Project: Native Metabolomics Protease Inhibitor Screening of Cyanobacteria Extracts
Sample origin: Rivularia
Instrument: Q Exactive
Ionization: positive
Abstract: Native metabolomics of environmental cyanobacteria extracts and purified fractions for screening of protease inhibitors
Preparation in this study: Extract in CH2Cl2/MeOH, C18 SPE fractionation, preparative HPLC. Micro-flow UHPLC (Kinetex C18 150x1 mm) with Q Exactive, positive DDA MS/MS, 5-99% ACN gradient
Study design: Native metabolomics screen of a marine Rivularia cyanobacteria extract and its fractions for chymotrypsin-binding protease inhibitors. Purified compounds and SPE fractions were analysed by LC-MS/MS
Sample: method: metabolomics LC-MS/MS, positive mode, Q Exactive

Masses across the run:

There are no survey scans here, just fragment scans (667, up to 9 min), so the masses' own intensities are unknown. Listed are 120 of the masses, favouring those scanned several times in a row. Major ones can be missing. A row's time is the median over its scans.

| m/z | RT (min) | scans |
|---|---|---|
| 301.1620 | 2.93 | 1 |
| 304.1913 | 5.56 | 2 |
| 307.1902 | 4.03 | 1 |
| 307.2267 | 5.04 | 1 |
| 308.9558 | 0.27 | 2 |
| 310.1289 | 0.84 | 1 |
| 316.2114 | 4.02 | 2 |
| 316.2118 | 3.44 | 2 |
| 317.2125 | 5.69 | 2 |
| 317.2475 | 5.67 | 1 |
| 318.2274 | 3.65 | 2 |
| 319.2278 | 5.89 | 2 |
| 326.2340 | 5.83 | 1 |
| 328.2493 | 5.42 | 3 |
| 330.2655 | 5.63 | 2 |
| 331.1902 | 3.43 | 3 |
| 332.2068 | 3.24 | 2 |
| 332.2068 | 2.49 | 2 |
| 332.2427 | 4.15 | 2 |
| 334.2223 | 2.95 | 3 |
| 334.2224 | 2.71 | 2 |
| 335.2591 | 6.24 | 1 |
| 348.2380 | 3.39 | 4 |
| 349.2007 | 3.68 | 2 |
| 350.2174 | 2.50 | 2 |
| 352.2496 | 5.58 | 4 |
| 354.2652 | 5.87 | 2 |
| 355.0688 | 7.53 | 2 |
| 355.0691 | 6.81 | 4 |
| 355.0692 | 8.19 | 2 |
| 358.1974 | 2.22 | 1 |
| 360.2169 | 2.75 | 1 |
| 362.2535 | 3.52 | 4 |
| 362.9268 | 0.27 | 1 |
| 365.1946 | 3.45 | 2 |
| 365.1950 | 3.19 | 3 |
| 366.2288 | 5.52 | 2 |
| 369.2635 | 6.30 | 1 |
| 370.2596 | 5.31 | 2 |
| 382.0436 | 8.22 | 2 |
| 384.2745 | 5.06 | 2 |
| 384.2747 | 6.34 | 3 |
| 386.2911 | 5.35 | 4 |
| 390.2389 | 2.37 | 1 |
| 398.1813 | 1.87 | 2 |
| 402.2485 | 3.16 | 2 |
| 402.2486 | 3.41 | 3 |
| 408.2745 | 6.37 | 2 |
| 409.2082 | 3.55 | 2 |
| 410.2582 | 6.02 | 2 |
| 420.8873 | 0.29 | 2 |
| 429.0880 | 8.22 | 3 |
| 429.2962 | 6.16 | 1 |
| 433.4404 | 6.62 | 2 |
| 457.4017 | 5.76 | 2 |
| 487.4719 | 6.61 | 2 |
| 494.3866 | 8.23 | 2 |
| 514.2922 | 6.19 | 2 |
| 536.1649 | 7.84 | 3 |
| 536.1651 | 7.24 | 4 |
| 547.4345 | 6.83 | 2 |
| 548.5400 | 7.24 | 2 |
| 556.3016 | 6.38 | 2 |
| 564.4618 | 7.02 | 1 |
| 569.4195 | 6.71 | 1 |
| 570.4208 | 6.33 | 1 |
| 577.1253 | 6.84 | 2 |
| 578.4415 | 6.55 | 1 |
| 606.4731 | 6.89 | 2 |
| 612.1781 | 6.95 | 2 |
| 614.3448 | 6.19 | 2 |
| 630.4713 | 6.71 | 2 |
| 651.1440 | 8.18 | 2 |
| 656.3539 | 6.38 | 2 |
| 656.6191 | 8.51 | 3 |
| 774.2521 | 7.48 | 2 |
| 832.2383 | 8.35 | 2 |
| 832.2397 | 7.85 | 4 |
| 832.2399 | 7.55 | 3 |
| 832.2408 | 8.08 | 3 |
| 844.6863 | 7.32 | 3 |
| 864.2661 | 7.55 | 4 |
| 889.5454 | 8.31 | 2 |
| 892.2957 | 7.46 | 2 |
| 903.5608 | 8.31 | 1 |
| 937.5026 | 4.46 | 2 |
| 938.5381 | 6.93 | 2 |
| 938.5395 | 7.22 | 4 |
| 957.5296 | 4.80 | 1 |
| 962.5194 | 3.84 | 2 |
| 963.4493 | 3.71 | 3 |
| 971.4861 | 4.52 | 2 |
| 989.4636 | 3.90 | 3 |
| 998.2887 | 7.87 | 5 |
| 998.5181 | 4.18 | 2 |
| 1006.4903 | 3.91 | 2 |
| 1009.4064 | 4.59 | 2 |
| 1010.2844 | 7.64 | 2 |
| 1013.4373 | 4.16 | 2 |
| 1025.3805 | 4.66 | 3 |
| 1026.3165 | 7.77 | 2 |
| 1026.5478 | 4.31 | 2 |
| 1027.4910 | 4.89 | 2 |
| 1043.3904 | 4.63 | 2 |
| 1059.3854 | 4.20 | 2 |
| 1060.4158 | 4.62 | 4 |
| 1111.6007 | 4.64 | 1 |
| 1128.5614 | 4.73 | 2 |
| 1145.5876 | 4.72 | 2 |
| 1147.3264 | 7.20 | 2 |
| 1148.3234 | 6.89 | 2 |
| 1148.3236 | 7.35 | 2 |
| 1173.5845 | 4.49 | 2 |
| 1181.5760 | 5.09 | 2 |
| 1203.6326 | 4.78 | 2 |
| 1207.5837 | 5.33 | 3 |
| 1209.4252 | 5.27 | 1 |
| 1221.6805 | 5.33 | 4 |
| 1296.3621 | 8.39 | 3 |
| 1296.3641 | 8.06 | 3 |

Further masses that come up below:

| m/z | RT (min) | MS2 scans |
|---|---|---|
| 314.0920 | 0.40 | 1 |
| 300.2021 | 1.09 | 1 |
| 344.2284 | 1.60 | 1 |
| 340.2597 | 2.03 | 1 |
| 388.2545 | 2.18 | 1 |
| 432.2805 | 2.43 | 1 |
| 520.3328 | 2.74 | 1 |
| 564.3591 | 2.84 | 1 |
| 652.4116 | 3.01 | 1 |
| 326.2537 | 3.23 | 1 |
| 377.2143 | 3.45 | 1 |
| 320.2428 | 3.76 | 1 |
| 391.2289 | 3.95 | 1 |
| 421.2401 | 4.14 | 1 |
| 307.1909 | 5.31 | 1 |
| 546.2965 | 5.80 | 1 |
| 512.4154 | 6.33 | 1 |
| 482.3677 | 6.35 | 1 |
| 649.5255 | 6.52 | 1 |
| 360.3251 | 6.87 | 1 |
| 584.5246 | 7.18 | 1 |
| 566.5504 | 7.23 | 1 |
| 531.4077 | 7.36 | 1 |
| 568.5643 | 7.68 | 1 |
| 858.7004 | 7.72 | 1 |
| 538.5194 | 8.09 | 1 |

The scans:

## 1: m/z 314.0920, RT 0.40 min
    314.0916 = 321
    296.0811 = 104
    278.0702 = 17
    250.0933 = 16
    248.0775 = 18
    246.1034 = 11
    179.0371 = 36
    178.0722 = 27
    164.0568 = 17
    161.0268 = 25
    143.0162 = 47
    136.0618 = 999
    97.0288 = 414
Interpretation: C11H15N5O4S, seen as [M+H]+. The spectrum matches 5'-Deoxy-5'-(methylsulfinyl)adenosine, CS(=O)CC1OC(n2cnc3c(N)ncnc32)C(O)C1O (MSI level 2).
Fragment ions:
  314.0916 C11H16N5O4S+ precursor
  178.0722 C7H8N5O+
  164.0568 C6H6N5O+
  143.0162 C6H7O2S+
  136.0618 C5H6N5+ protonated adenine
  97.0288 C5H5O2+

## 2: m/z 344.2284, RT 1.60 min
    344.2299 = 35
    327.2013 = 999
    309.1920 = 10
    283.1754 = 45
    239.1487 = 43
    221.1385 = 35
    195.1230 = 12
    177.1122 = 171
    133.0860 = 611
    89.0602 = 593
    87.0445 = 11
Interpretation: C14H30O8, seen as [M+NH4]+; assigned to heptaethylene glycol, OCCOCCOCCOCCOCCOCCOCCO. (p = 0.95). Likely class: Organooxygen compounds.
Structure candidates for C14H30O8 [M+NH4]+, most likely first:
  heptaethylene glycol, OCCOCCOCCOCCOCCOCCOCCO, p=95%
  other, p=5%
Fragment ions:
  344.2299 C14H34NO8+ precursor
  327.2013 C14H31O8+ loss of NH3
  283.1754 C12H27O7+ from *OCCOCCOCCOCCOCCOCCO
  239.1487 C10H23O6+ from *OCCOCCOCCOCCOCCO
  177.1122 C8H17O4+ from *CCOCCOCCOCCO
  133.0860 C6H13O3+ from *CCOCCOCCO
  89.0602 C4H9O2+ from *CCOCCO

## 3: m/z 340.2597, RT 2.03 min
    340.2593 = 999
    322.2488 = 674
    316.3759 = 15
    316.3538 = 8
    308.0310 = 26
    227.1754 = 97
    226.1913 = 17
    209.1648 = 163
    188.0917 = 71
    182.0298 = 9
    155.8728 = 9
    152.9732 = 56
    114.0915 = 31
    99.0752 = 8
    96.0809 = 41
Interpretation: [M+H]+ of C18H33N3O3, probably O=C1CCCCCNC(=O)CCCCCNC(=O)CCCCCN1. (p = 0.73).
Structure candidates for C18H33N3O3 [M+H]+, most likely first:
  O=C1CCCCCNC(=O)CCCCCNC(=O)CCCCCN1, p=73%
  other, p=27%
Fragment ions:
  340.2593 C18H34N3O3+ precursor
  322.2488 C18H32N3O2+ loss of H2O
  227.1754 C12H23N2O2+
  209.1648 C12H21N2O+
  114.0915 C6H12NO+
  96.0809 C6H10N+

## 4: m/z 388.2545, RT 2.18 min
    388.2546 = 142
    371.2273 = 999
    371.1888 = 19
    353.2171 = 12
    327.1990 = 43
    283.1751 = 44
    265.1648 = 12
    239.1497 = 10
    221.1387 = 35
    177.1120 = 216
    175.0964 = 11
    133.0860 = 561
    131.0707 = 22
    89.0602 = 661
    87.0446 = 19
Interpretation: C16H34O9, seen as [M+NH4]+; assigned to Octaethylene glycol, OCCOCCOCCOCCOCCOCCOCCOCCO. (p = 0.92).
Structure candidates for C16H34O9 [M+NH4]+, most likely first:
  Octaethylene glycol, OCCOCCOCCOCCOCCOCCOCCOCCO, p=92%
  other, p=8%
Fragment ions:
  388.2546 C16H38NO9+ precursor
  371.2273 C16H35O9+ loss of NH3
  283.1751 C12H27O7+ from *OCCOCCOCCOCCOCCOCCO
  177.1120 C8H17O4+ from *CCOCCOCCOCCO
  133.0860 C6H13O3+ from *CCOCCOCCO
  89.0602 C4H9O2+ from *CCOCCO

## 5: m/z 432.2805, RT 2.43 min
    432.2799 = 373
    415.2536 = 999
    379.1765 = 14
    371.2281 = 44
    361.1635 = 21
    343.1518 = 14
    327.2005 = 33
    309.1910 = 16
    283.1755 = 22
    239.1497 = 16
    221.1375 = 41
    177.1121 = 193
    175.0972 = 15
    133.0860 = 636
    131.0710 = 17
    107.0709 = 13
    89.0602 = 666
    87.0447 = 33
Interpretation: [M+NH4]+ of C18H38O10, probably Nonaethylene glycol, OCCOCCOCCOCCOCCOCCOCCOCCOCCO. (p = 0.87).
Structure candidates for C18H38O10 [M+NH4]+, most likely first:
  Nonaethylene glycol, OCCOCCOCCOCCOCCOCCOCCOCCOCCO, p=87%
  other, p=13%
Fragment ions:
  432.2799 C18H42NO10+ precursor
  415.2536 C18H39O10+ loss of NH3
  371.2281 C16H35O9+ from *OCCOCCOCCOCCOCCOCCOCCOCCO
  177.1121 C8H17O4+ from *CCOCCOCCOCCO
  133.0860 C6H13O3+ from *CCOCCOCCO
  89.0602 C4H9O2+ from *CCOCCO

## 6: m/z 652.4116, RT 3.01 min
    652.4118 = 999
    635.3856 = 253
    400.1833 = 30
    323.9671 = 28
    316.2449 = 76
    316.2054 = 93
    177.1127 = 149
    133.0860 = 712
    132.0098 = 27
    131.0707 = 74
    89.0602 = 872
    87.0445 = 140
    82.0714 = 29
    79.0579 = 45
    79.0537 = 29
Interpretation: C28H58O15, [M+NH4]+: HO-PEG14-OH or an isomer (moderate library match). OCCOCCOCCOCCOCCOCCOCCOCCOCCOCCOCCOCCOCCOCCO.
Fragment ions:
  652.4118 C28H62NO15+ precursor
  635.3856 C28H59O15+ loss of NH3
  177.1127 C8H17O4+
  133.0860 C6H13O3+
  131.0707 C6H11O3+
  89.0602 C4H9O2+
  87.0445 C4H7O2+

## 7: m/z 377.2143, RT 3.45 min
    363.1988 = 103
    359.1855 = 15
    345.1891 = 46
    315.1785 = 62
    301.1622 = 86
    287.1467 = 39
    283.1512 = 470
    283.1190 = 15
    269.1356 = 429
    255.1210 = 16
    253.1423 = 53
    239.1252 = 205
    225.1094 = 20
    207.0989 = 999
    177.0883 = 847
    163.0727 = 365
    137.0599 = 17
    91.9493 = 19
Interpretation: C14H28N6O6, [M+H]+, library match (level 2). SMILES COCN(CO)c1nc(N(COC)COC)nc(N(COC)COC)n1.
Fragment ions:
  301.1622 C11H21N6O4+ loss of C3H8O2
  287.1467 C10H19N6O4+ loss of C4H10O2
  283.1512 C11H19N6O3+
  207.0989 C8H11N6O+
  177.0883 C7H9N6+
  163.0727 C6H7N6+

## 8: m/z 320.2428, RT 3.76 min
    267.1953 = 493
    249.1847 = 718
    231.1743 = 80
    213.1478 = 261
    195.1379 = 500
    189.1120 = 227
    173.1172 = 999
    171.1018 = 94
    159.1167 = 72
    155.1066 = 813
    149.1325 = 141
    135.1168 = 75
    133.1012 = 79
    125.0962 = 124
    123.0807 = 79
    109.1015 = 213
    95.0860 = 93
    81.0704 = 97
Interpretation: Tentatively the lipid FA 16:1;O3 (C16H30O5, [M+NH4]+). (p = 0.56).
Fragment ions:
  267.1953 C16H27O3+ loss of 2 H2O + NH3
  249.1847 C16H25O2+
  231.1743 C16H23O+
  189.1120 C9H17O4+
  173.1172 C9H17O3+
  171.1018 C9H15O3+
  159.1167 C12H15+
  155.1066 C9H15O2+
  149.1325 C11H17+
  135.1168 C10H15+
  133.1012 C10H13+
  125.0962 C8H13O+
  123.0807 C8H11O+
  109.1015 C8H13+
  95.0860 C7H11+
  81.0704 C6H9+

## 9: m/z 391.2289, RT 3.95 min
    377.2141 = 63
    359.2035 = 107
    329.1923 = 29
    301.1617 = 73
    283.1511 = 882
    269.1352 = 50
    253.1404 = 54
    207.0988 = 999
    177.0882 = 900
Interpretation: Level 2: Hexa(methoxymethyl)melamine | C15H30N6O6 | [M+H]+ | COCN(COC)c1nc(N(COC)COC)nc(N(COC)COC)n1.
Fragment ions:
  377.2141 C14H29N6O6+ loss of CH2
  359.2035 C14H27N6O5+ loss of CH4O
  329.1923 C13H25N6O4+ loss of C2H6O2
  301.1617 C11H21N6O4+ loss of C4H10O2
  253.1404 C9H21N2O6+
  207.0988 C8H11N6O+
  177.0882 C7H9N6+

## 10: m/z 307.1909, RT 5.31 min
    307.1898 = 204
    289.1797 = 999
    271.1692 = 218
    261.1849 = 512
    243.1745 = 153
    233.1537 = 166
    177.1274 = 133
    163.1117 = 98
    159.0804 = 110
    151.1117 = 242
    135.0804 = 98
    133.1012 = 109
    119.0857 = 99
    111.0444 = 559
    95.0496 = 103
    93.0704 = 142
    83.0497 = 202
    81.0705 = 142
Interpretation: Tentatively the lipid FA 18:5;O2 (C18H26O4, [M+H]+). (p = 0.55).
Fragment ions:
  307.1898 C18H27O4+ precursor
  289.1797 C18H25O3+ loss of H2O
  271.1692 C18H23O2+ loss of 2 H2O
  261.1849 C17H25O2+ loss of CH2O2
  243.1745 C17H23O+ loss of CH2O2 + H2O
  233.1537 C15H21O2+ loss of C3H6O2
  177.1274 C12H17O+
  163.1117 C11H15O+
  159.0804 C11H11O+
  151.1117 C10H15O+
  135.0804 C9H11O+
  133.1012 C10H13+
  119.0857 C9H11+
  111.0444 C6H7O2+
  95.0496 C6H7O+
  93.0704 C7H9+
  83.0497 C5H7O+
  81.0705 C6H9+

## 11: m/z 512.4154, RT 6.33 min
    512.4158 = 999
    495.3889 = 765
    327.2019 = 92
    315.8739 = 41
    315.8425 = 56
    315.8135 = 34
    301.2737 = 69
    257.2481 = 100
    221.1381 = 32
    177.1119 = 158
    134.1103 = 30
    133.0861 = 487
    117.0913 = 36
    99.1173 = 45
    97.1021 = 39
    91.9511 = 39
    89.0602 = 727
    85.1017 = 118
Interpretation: [M+NH4]+ of C26H54O8; a weak lead is Dodecylheptaglycol, CCCCCCCCCCCCOCCOCCOCCOCCOCCOCCOCCO or something close to it. (p = 0.68).
Fragment ions:
  512.4158 C26H58NO8+ precursor
  495.3889 C26H55O8+ loss of NH3
  327.2019 C14H31O8+
  257.2481 C16H33O2+
  221.1381 C10H21O5+
  177.1119 C8H17O4+
  133.0861 C6H13O3+
  117.0913 C6H13O2+
  99.1173 C7H15+
  97.1021 C7H13+
  89.0602 C4H9O2+
  85.1017 C6H13+

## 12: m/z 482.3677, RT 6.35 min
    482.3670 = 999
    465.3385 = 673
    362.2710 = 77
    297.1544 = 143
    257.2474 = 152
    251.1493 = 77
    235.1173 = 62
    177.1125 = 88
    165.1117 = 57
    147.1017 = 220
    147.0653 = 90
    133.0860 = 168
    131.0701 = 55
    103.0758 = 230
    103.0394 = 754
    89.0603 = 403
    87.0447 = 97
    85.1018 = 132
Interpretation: [M+NH4]+ of C24H48O8; probably 3,6,9,12,15,18-Hexaoxatriacontanoic acid, CCCCCCCCCCCCOCCOCCOCCOCCOCCOCC(=O)O or a near isomer. (p = 0.72).
Fragment ions:
  482.3670 C24H52NO8+ precursor
  297.1544 C12H25O8+
  257.2474 C16H33O2+
  251.1493 C11H23O6+
  235.1173 C10H19O6+
  177.1125 C8H17O4+
  165.1117 C7H17O4+
  147.1017 C7H15O3+
  147.0653 C6H11O4+
  133.0860 C6H13O3+
  131.0701 C6H11O3+
  103.0758 C5H11O2+
  103.0394 C4H7O3+
  89.0603 C4H9O2+
  87.0447 C4H7O2+
  85.1018 C6H13+

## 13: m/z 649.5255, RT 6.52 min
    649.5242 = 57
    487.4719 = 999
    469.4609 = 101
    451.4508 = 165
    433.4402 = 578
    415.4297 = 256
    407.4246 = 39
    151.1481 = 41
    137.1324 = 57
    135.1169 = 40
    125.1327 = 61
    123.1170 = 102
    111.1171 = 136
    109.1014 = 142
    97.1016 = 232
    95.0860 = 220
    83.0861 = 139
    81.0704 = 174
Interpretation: [M+H]+ of C36H72O9; a weak lead is 1-(O-glucopyranosyl)-(1,3R,27S,29R)-triacontanetetrol, CC(O)CC(O)CCCCCCCCCCCCCCCCCCCCCCCC(O)CCOC1OC(CO)C(O)C(O)C1O or something close to it. (p = 0.61).
Fragment ions:
  649.5242 C36H73O9+ precursor
  487.4719 C30H63O4+
  469.4609 C30H61O3+
  451.4508 C30H59O2+
  151.1481 C11H19+
  137.1324 C10H17+
  125.1327 C9H17+
  123.1170 C9H15+
  111.1171 C8H15+
  109.1014 C8H13+
  97.1016 C7H13+
  95.0860 C7H11+
  83.0861 C6H11+
  81.0704 C6H9+

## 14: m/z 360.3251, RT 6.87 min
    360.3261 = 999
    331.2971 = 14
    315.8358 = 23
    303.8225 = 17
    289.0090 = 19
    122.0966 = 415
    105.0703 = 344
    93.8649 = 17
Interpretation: [M+H]+ of C24H41NO; a weak lead is C16 0 N-Acyl 2-phenylethylamine, CCCCCCCCCCCCCCCC(=O)NCCc1ccccc1 or something close to it. (p = 0.57).
Fragment ions:
  360.3261 C24H42NO+ precursor
  122.0966 C8H12N+
  105.0703 C8H9+

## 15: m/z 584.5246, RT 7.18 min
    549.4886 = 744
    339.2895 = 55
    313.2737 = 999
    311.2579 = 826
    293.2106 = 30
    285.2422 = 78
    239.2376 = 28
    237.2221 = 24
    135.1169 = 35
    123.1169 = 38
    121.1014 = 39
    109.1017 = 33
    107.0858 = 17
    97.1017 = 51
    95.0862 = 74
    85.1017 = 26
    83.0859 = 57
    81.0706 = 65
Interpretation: diacylglycerol; DG 16:0_16:1; C35H66O5; [M+NH4]+.
Fragment ions:
  549.4886 C35H65O4+ loss of H2O + NH3
  339.2895 C21H39O3+
  313.2737 C19H37O3+
  311.2579 C19H35O3+
  285.2422 C17H33O3+
  97.1017 C7H13+
  95.0862 C7H11+
  83.0859 C6H11+
  81.0706 C6H9+

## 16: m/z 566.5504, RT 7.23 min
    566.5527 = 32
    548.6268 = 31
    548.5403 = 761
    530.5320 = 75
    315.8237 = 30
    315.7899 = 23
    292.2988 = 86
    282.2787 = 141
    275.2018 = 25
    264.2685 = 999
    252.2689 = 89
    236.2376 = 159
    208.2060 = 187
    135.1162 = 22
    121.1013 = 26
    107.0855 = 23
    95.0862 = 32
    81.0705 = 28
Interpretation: Fragments are those of a ceramide. Mass fits Cer 18:1;O2/18:0, C36H71NO3, as [M+H]+.
Fragment ions:
  566.5527 C36H72NO3+ precursor
  548.5403 C36H70NO2+ loss of H2O
  530.5320 C36H68NO+ loss of 2 H2O
  292.2988 C20H38N+
  282.2787 C18H36NO+
  264.2685 C18H34N+
  252.2689 C17H34N+
  236.2376 C16H30N+
  208.2060 C14H26N+

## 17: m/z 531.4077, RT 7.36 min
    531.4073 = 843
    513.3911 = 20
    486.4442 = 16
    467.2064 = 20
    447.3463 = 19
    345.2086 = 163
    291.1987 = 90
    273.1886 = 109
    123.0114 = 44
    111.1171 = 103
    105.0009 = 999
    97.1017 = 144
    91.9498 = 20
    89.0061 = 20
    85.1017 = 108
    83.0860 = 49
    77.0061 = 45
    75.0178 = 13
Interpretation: C30H58O5S, [M+H]+: C(CCCC)CCCCCCCOC(=O)CCSCCC(=O)OCCCCCCC(O)CCCCC or an isomer (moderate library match). Chain isomers are possible.
Fragment ions:
  531.4073 C30H59O5S+ precursor
  345.2086 C18H33O4S+
  291.1987 C15H31O3S+
  273.1886 C15H29O2S+
  123.0114 C3H7O3S+
  111.1171 C8H15+
  105.0009 C3H5O2S+
  97.1017 C7H13+
  89.0061 C3H5OS+
  85.1017 C6H13+
  83.0860 C6H11+
  77.0061 C2H5OS+

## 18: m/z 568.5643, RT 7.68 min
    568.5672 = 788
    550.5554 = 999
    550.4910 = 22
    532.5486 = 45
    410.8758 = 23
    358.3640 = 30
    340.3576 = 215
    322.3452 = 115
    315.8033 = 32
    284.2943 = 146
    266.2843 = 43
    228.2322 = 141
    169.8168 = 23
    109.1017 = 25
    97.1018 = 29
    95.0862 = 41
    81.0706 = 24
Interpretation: Tentatively the lipid Cer 36:0;O2 (C36H73NO3, [M+H]+). (p = 0.67).
Fragment ions:
  568.5672 C36H74NO3+ precursor
  550.5554 C36H72NO2+ loss of H2O
  340.3576 C22H46NO+
  284.2943 C18H38NO+
  266.2843 C18H36N+
  228.2322 C14H30NO+
  95.0862 C7H11+

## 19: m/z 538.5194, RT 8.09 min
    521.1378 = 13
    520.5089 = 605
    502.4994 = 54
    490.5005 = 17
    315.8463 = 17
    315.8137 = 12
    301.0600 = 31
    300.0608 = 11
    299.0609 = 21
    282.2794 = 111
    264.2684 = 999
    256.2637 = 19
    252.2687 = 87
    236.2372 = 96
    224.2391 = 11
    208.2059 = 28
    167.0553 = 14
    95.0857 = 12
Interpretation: Level 3: Cer 18:1;O2/16:0 | C34H67NO3 | [M+H]+.
Fragment ions:
  520.5089 C34H66NO2+ loss of H2O
  502.4994 C34H64NO+ loss of 2 H2O
  282.2794 C18H36NO+
  264.2684 C18H34N+
  252.2687 C17H34N+
  236.2372 C16H30N+

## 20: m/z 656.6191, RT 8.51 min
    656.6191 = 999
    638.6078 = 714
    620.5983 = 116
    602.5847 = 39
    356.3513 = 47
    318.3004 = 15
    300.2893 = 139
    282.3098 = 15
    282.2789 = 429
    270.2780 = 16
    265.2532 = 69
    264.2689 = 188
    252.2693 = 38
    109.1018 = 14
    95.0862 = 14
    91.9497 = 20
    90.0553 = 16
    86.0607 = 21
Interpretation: Tentatively the lipid Cer 40:0;O4 (C40H81NO5, [M+H]+). (p = 0.55).
Fragment ions:
  656.6191 C40H82NO5+ precursor
  638.6078 C40H80NO4+ loss of H2O
  620.5983 C40H78NO3+ loss of 2 H2O
  356.3513 C22H46NO2+
  300.2893 C18H38NO2+
  282.2789 C18H36NO+
  265.2532 C18H33O+
  264.2689 C18H34N+
  252.2693 C17H34N+

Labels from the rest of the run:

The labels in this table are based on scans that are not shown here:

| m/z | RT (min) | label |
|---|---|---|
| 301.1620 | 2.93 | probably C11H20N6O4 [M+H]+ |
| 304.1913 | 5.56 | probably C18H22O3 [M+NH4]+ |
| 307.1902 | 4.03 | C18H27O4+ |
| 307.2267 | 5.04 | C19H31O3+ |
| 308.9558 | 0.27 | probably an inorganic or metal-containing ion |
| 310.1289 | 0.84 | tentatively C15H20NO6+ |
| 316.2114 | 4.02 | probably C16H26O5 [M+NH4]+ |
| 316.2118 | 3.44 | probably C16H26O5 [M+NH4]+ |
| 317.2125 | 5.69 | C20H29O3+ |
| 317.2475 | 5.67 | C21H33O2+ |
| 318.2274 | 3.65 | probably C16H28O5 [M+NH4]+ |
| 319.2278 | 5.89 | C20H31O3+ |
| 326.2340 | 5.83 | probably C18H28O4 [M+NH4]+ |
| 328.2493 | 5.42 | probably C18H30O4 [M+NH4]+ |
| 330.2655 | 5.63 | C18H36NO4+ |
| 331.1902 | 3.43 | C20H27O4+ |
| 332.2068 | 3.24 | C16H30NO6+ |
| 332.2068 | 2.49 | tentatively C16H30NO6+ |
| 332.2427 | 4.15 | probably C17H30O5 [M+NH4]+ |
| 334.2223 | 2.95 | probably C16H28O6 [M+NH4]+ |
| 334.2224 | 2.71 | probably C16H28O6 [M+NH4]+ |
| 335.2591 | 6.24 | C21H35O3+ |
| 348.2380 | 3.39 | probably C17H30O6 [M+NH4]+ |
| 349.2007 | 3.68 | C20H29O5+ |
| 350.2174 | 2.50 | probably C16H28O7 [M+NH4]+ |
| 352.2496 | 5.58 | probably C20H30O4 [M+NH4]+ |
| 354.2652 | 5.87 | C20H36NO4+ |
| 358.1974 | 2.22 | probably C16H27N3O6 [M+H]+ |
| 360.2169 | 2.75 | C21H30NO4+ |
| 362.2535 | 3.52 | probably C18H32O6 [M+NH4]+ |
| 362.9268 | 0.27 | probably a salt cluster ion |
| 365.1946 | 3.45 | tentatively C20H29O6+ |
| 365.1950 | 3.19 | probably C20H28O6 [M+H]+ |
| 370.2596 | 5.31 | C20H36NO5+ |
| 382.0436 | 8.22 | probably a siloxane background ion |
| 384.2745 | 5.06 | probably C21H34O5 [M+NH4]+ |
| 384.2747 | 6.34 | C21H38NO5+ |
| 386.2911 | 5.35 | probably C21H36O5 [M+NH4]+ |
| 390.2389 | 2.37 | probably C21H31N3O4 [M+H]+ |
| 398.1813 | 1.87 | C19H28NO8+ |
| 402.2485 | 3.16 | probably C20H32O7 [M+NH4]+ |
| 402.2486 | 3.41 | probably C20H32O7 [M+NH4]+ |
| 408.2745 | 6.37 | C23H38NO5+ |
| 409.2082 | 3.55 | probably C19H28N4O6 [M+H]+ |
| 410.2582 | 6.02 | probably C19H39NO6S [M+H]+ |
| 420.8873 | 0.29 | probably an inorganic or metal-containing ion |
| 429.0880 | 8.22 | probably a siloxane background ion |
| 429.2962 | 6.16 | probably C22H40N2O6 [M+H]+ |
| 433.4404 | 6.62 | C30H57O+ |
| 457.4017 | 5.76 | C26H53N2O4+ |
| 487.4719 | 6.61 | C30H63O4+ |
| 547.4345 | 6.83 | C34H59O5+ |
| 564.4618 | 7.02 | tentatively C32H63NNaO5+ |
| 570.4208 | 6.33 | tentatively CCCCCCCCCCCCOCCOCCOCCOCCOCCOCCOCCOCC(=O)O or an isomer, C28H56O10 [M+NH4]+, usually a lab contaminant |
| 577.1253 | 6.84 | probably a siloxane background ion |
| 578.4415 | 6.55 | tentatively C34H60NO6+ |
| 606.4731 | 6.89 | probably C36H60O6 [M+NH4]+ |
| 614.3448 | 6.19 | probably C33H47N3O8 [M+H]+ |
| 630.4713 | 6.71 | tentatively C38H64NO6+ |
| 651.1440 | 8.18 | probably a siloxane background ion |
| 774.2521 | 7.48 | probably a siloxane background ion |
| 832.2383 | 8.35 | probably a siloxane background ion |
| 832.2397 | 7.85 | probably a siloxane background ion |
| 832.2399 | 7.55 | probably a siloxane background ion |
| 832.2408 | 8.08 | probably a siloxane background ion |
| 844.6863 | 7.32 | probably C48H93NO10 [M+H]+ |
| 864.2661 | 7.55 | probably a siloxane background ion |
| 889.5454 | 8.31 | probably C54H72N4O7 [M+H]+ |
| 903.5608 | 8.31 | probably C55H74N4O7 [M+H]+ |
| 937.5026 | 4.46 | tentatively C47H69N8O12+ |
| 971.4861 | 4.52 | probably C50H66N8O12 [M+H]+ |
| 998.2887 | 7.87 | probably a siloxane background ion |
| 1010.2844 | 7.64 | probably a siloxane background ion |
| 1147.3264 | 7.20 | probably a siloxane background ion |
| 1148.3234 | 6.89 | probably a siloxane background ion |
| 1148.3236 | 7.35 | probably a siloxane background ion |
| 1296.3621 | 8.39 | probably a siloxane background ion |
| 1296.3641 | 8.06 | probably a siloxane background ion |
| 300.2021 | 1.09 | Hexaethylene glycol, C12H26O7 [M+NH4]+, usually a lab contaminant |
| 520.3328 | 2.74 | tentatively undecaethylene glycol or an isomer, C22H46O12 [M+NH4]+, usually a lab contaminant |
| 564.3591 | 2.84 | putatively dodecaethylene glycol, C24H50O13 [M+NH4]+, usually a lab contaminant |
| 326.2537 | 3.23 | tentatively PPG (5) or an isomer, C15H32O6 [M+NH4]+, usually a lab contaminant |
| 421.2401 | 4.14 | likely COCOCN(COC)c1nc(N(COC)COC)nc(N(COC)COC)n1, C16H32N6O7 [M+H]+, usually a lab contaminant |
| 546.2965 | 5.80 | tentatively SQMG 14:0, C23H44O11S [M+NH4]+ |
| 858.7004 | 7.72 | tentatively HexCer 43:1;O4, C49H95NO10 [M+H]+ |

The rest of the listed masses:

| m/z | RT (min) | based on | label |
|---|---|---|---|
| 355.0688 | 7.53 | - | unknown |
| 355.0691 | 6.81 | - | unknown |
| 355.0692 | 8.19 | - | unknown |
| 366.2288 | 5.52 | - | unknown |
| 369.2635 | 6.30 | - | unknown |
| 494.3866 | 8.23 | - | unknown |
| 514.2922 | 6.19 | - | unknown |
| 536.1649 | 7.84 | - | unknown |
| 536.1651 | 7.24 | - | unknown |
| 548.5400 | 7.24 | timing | probably [M+H-H2O]+ of the molecule that gives 566.5504 (Cer 18:1;O2/18:0) |
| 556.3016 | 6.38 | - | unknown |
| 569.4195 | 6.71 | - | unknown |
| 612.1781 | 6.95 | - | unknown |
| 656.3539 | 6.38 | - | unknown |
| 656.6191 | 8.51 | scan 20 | tentatively Cer 40:0;O4, C40H81NO5 [M+H]+ |
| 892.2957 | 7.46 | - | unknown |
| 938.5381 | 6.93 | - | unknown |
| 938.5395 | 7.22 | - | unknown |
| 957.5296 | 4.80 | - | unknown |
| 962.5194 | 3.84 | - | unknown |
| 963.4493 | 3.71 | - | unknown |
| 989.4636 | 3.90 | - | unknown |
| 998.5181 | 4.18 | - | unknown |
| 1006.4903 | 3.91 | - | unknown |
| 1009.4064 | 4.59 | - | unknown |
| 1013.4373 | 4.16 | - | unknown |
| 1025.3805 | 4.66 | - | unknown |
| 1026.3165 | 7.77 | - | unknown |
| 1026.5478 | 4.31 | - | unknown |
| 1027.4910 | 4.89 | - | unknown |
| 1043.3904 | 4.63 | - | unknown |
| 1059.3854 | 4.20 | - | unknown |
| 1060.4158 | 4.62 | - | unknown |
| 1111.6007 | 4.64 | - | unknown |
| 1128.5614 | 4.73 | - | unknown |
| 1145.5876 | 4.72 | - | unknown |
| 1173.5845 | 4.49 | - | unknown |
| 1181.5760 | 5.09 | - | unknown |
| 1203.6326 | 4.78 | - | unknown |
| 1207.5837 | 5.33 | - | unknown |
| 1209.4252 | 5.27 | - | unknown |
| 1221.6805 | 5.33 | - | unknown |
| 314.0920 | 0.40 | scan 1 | putatively 5'-Deoxy-5'-(methylsulfinyl)adenosine, C11H15N5O4S [M+H]+ |
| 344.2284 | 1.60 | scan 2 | heptaethylene glycol, C14H30O8 [M+NH4]+, usually a lab contaminant |
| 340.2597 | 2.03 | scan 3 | likely O=C1CCCCCNC(=O)CCCCCNC(=O)CCCCCN1, C18H33N3O3 [M+H]+, usually a lab contaminant |
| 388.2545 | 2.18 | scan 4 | Octaethylene glycol, C16H34O9 [M+NH4]+, usually a lab contaminant |
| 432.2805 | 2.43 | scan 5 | likely Nonaethylene glycol, C18H38O10 [M+NH4]+, usually a lab contaminant |
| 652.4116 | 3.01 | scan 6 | tentatively HO-PEG14-OH or an isomer, C28H58O15 [M+NH4]+, usually a lab contaminant |
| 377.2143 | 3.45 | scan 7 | putatively COCN(CO)c1nc(N(COC)COC)nc(N(COC)COC)n1, C14H28N6O6 [M+H]+, usually a lab contaminant |
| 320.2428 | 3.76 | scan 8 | tentatively FA 16:1;O3, C16H30O5 [M+NH4]+ |
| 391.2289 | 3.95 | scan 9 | putatively Hexa(methoxymethyl)melamine, C15H30N6O6 [M+H]+, usually a lab contaminant |
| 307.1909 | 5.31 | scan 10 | tentatively FA 18:5;O2, C18H26O4 [M+H]+ |
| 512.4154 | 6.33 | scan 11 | tentatively Dodecylheptaglycol or an isomer, C26H54O8 [M+NH4]+, usually a lab contaminant |
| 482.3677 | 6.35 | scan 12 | likely 3,6,9,12,15,18-Hexaoxatriacontanoic acid or an isomer, C24H48O8 [M+NH4]+, usually a lab contaminant |
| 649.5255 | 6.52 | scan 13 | tentatively 1-(O-glucopyranosyl)-(1,3R,27S,29R)-triacontanetetrol or an isomer, C36H72O9 [M+H]+ |
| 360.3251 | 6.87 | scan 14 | tentatively C16 0 N-Acyl 2-phenylethylamine or an isomer, C24H41NO [M+H]+ |
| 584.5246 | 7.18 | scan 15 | DG 16:0_16:1, C35H66O5 [M+NH4]+ |
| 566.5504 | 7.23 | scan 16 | Cer 18:1;O2/18:0, C36H71NO3 [M+H]+ |
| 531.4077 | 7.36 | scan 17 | tentatively CCCCCCCCCCCCOC(=O)CCSCCC(=O)OCCCCCCC(O)CCCCC or an isomer, C30H58O5S [M+H]+, usually a lab contaminant |
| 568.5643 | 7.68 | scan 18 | tentatively Cer 36:0;O2, C36H73NO3 [M+H]+ |
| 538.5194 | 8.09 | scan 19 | Cer 18:1;O2/16:0, C34H67NO3 [M+H]+ |

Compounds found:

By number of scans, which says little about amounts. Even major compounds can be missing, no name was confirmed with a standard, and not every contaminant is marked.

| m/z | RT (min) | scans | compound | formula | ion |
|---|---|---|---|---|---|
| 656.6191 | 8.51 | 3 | tentatively Cer 40:0;O4 | C40H81NO5 | [M+H]+ |
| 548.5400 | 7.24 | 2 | Cer 18:1;O2/18:0 | C36H71NO3 | probably [M+H-H2O]+ |
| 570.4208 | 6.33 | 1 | tentatively CCCCCCCCCCCCOCCOCCOCCOCCOCCOCCOCCOCC(=O)O or an isomer, usually a lab contaminant | C28H56O10 | [M+NH4]+ |
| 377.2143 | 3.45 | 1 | putatively COCN(CO)c1nc(N(COC)COC)nc(N(COC)COC)n1, usually a lab contaminant | C14H28N6O6 | [M+H]+ |
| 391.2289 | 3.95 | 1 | putatively Hexa(methoxymethyl)melamine, usually a lab contaminant | C15H30N6O6 | [M+H]+ |
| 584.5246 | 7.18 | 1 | DG 16:0_16:1 | C35H66O5 | [M+NH4]+ |
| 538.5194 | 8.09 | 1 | Cer 18:1;O2/16:0 | C34H67NO3 | [M+H]+ |
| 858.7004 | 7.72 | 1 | tentatively HexCer 43:1;O4 | C49H95NO10 | [M+H]+ |
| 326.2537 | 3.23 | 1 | tentatively PPG (5) or an isomer, usually a lab contaminant | C15H32O6 | [M+NH4]+ |
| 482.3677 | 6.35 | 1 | likely 3,6,9,12,15,18-Hexaoxatriacontanoic acid or an isomer, usually a lab contaminant | C24H48O8 | [M+NH4]+ |
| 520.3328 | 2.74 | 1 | tentatively undecaethylene glycol or an isomer, usually a lab contaminant | C22H46O12 | [M+NH4]+ |
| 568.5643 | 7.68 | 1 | tentatively Cer 36:0;O2 | C36H73NO3 | [M+H]+ |
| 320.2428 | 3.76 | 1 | tentatively FA 16:1;O3 | C16H30O5 | [M+NH4]+ |
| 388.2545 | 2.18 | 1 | Octaethylene glycol, usually a lab contaminant | C16H34O9 | [M+NH4]+ |
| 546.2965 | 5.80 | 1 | tentatively SQMG 14:0 | C23H44O11S | [M+NH4]+ |
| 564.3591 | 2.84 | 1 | putatively dodecaethylene glycol, usually a lab contaminant | C24H50O13 | [M+NH4]+ |
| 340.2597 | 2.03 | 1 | likely O=C1CCCCCNC(=O)CCCCCNC(=O)CCCCCN1, usually a lab contaminant | C18H33N3O3 | [M+H]+ |
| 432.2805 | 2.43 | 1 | likely Nonaethylene glycol, usually a lab contaminant | C18H38O10 | [M+NH4]+ |
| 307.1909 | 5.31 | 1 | tentatively FA 18:5;O2 | C18H26O4 | [M+H]+ |
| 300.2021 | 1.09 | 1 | Hexaethylene glycol, usually a lab contaminant | C12H26O7 | [M+NH4]+ |
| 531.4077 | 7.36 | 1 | tentatively CCCCCCCCCCCCOC(=O)CCSCCC(=O)OCCCCCCC(O)CCCCC or an isomer, usually a lab contaminant | C30H58O5S | [M+H]+ |
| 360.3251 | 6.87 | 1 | tentatively C16 0 N-Acyl 2-phenylethylamine or an isomer | C24H41NO | [M+H]+ |
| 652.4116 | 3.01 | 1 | tentatively HO-PEG14-OH or an isomer, usually a lab contaminant | C28H58O15 | [M+NH4]+ |
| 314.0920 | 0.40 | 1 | putatively 5'-Deoxy-5'-(methylsulfinyl)adenosine | C11H15N5O4S | [M+H]+ |
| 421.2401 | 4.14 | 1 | likely COCOCN(COC)c1nc(N(COC)COC)nc(N(COC)COC)n1, usually a lab contaminant | C16H32N6O7 | [M+H]+ |
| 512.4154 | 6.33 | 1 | tentatively Dodecylheptaglycol or an isomer, usually a lab contaminant | C26H54O8 | [M+NH4]+ |
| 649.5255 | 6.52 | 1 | tentatively 1-(O-glucopyranosyl)-(1,3R,27S,29R)-triacontanetetrol or an isomer | C36H72O9 | [M+H]+ |
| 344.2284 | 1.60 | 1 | heptaethylene glycol, usually a lab contaminant | C14H30O8 | [M+NH4]+ |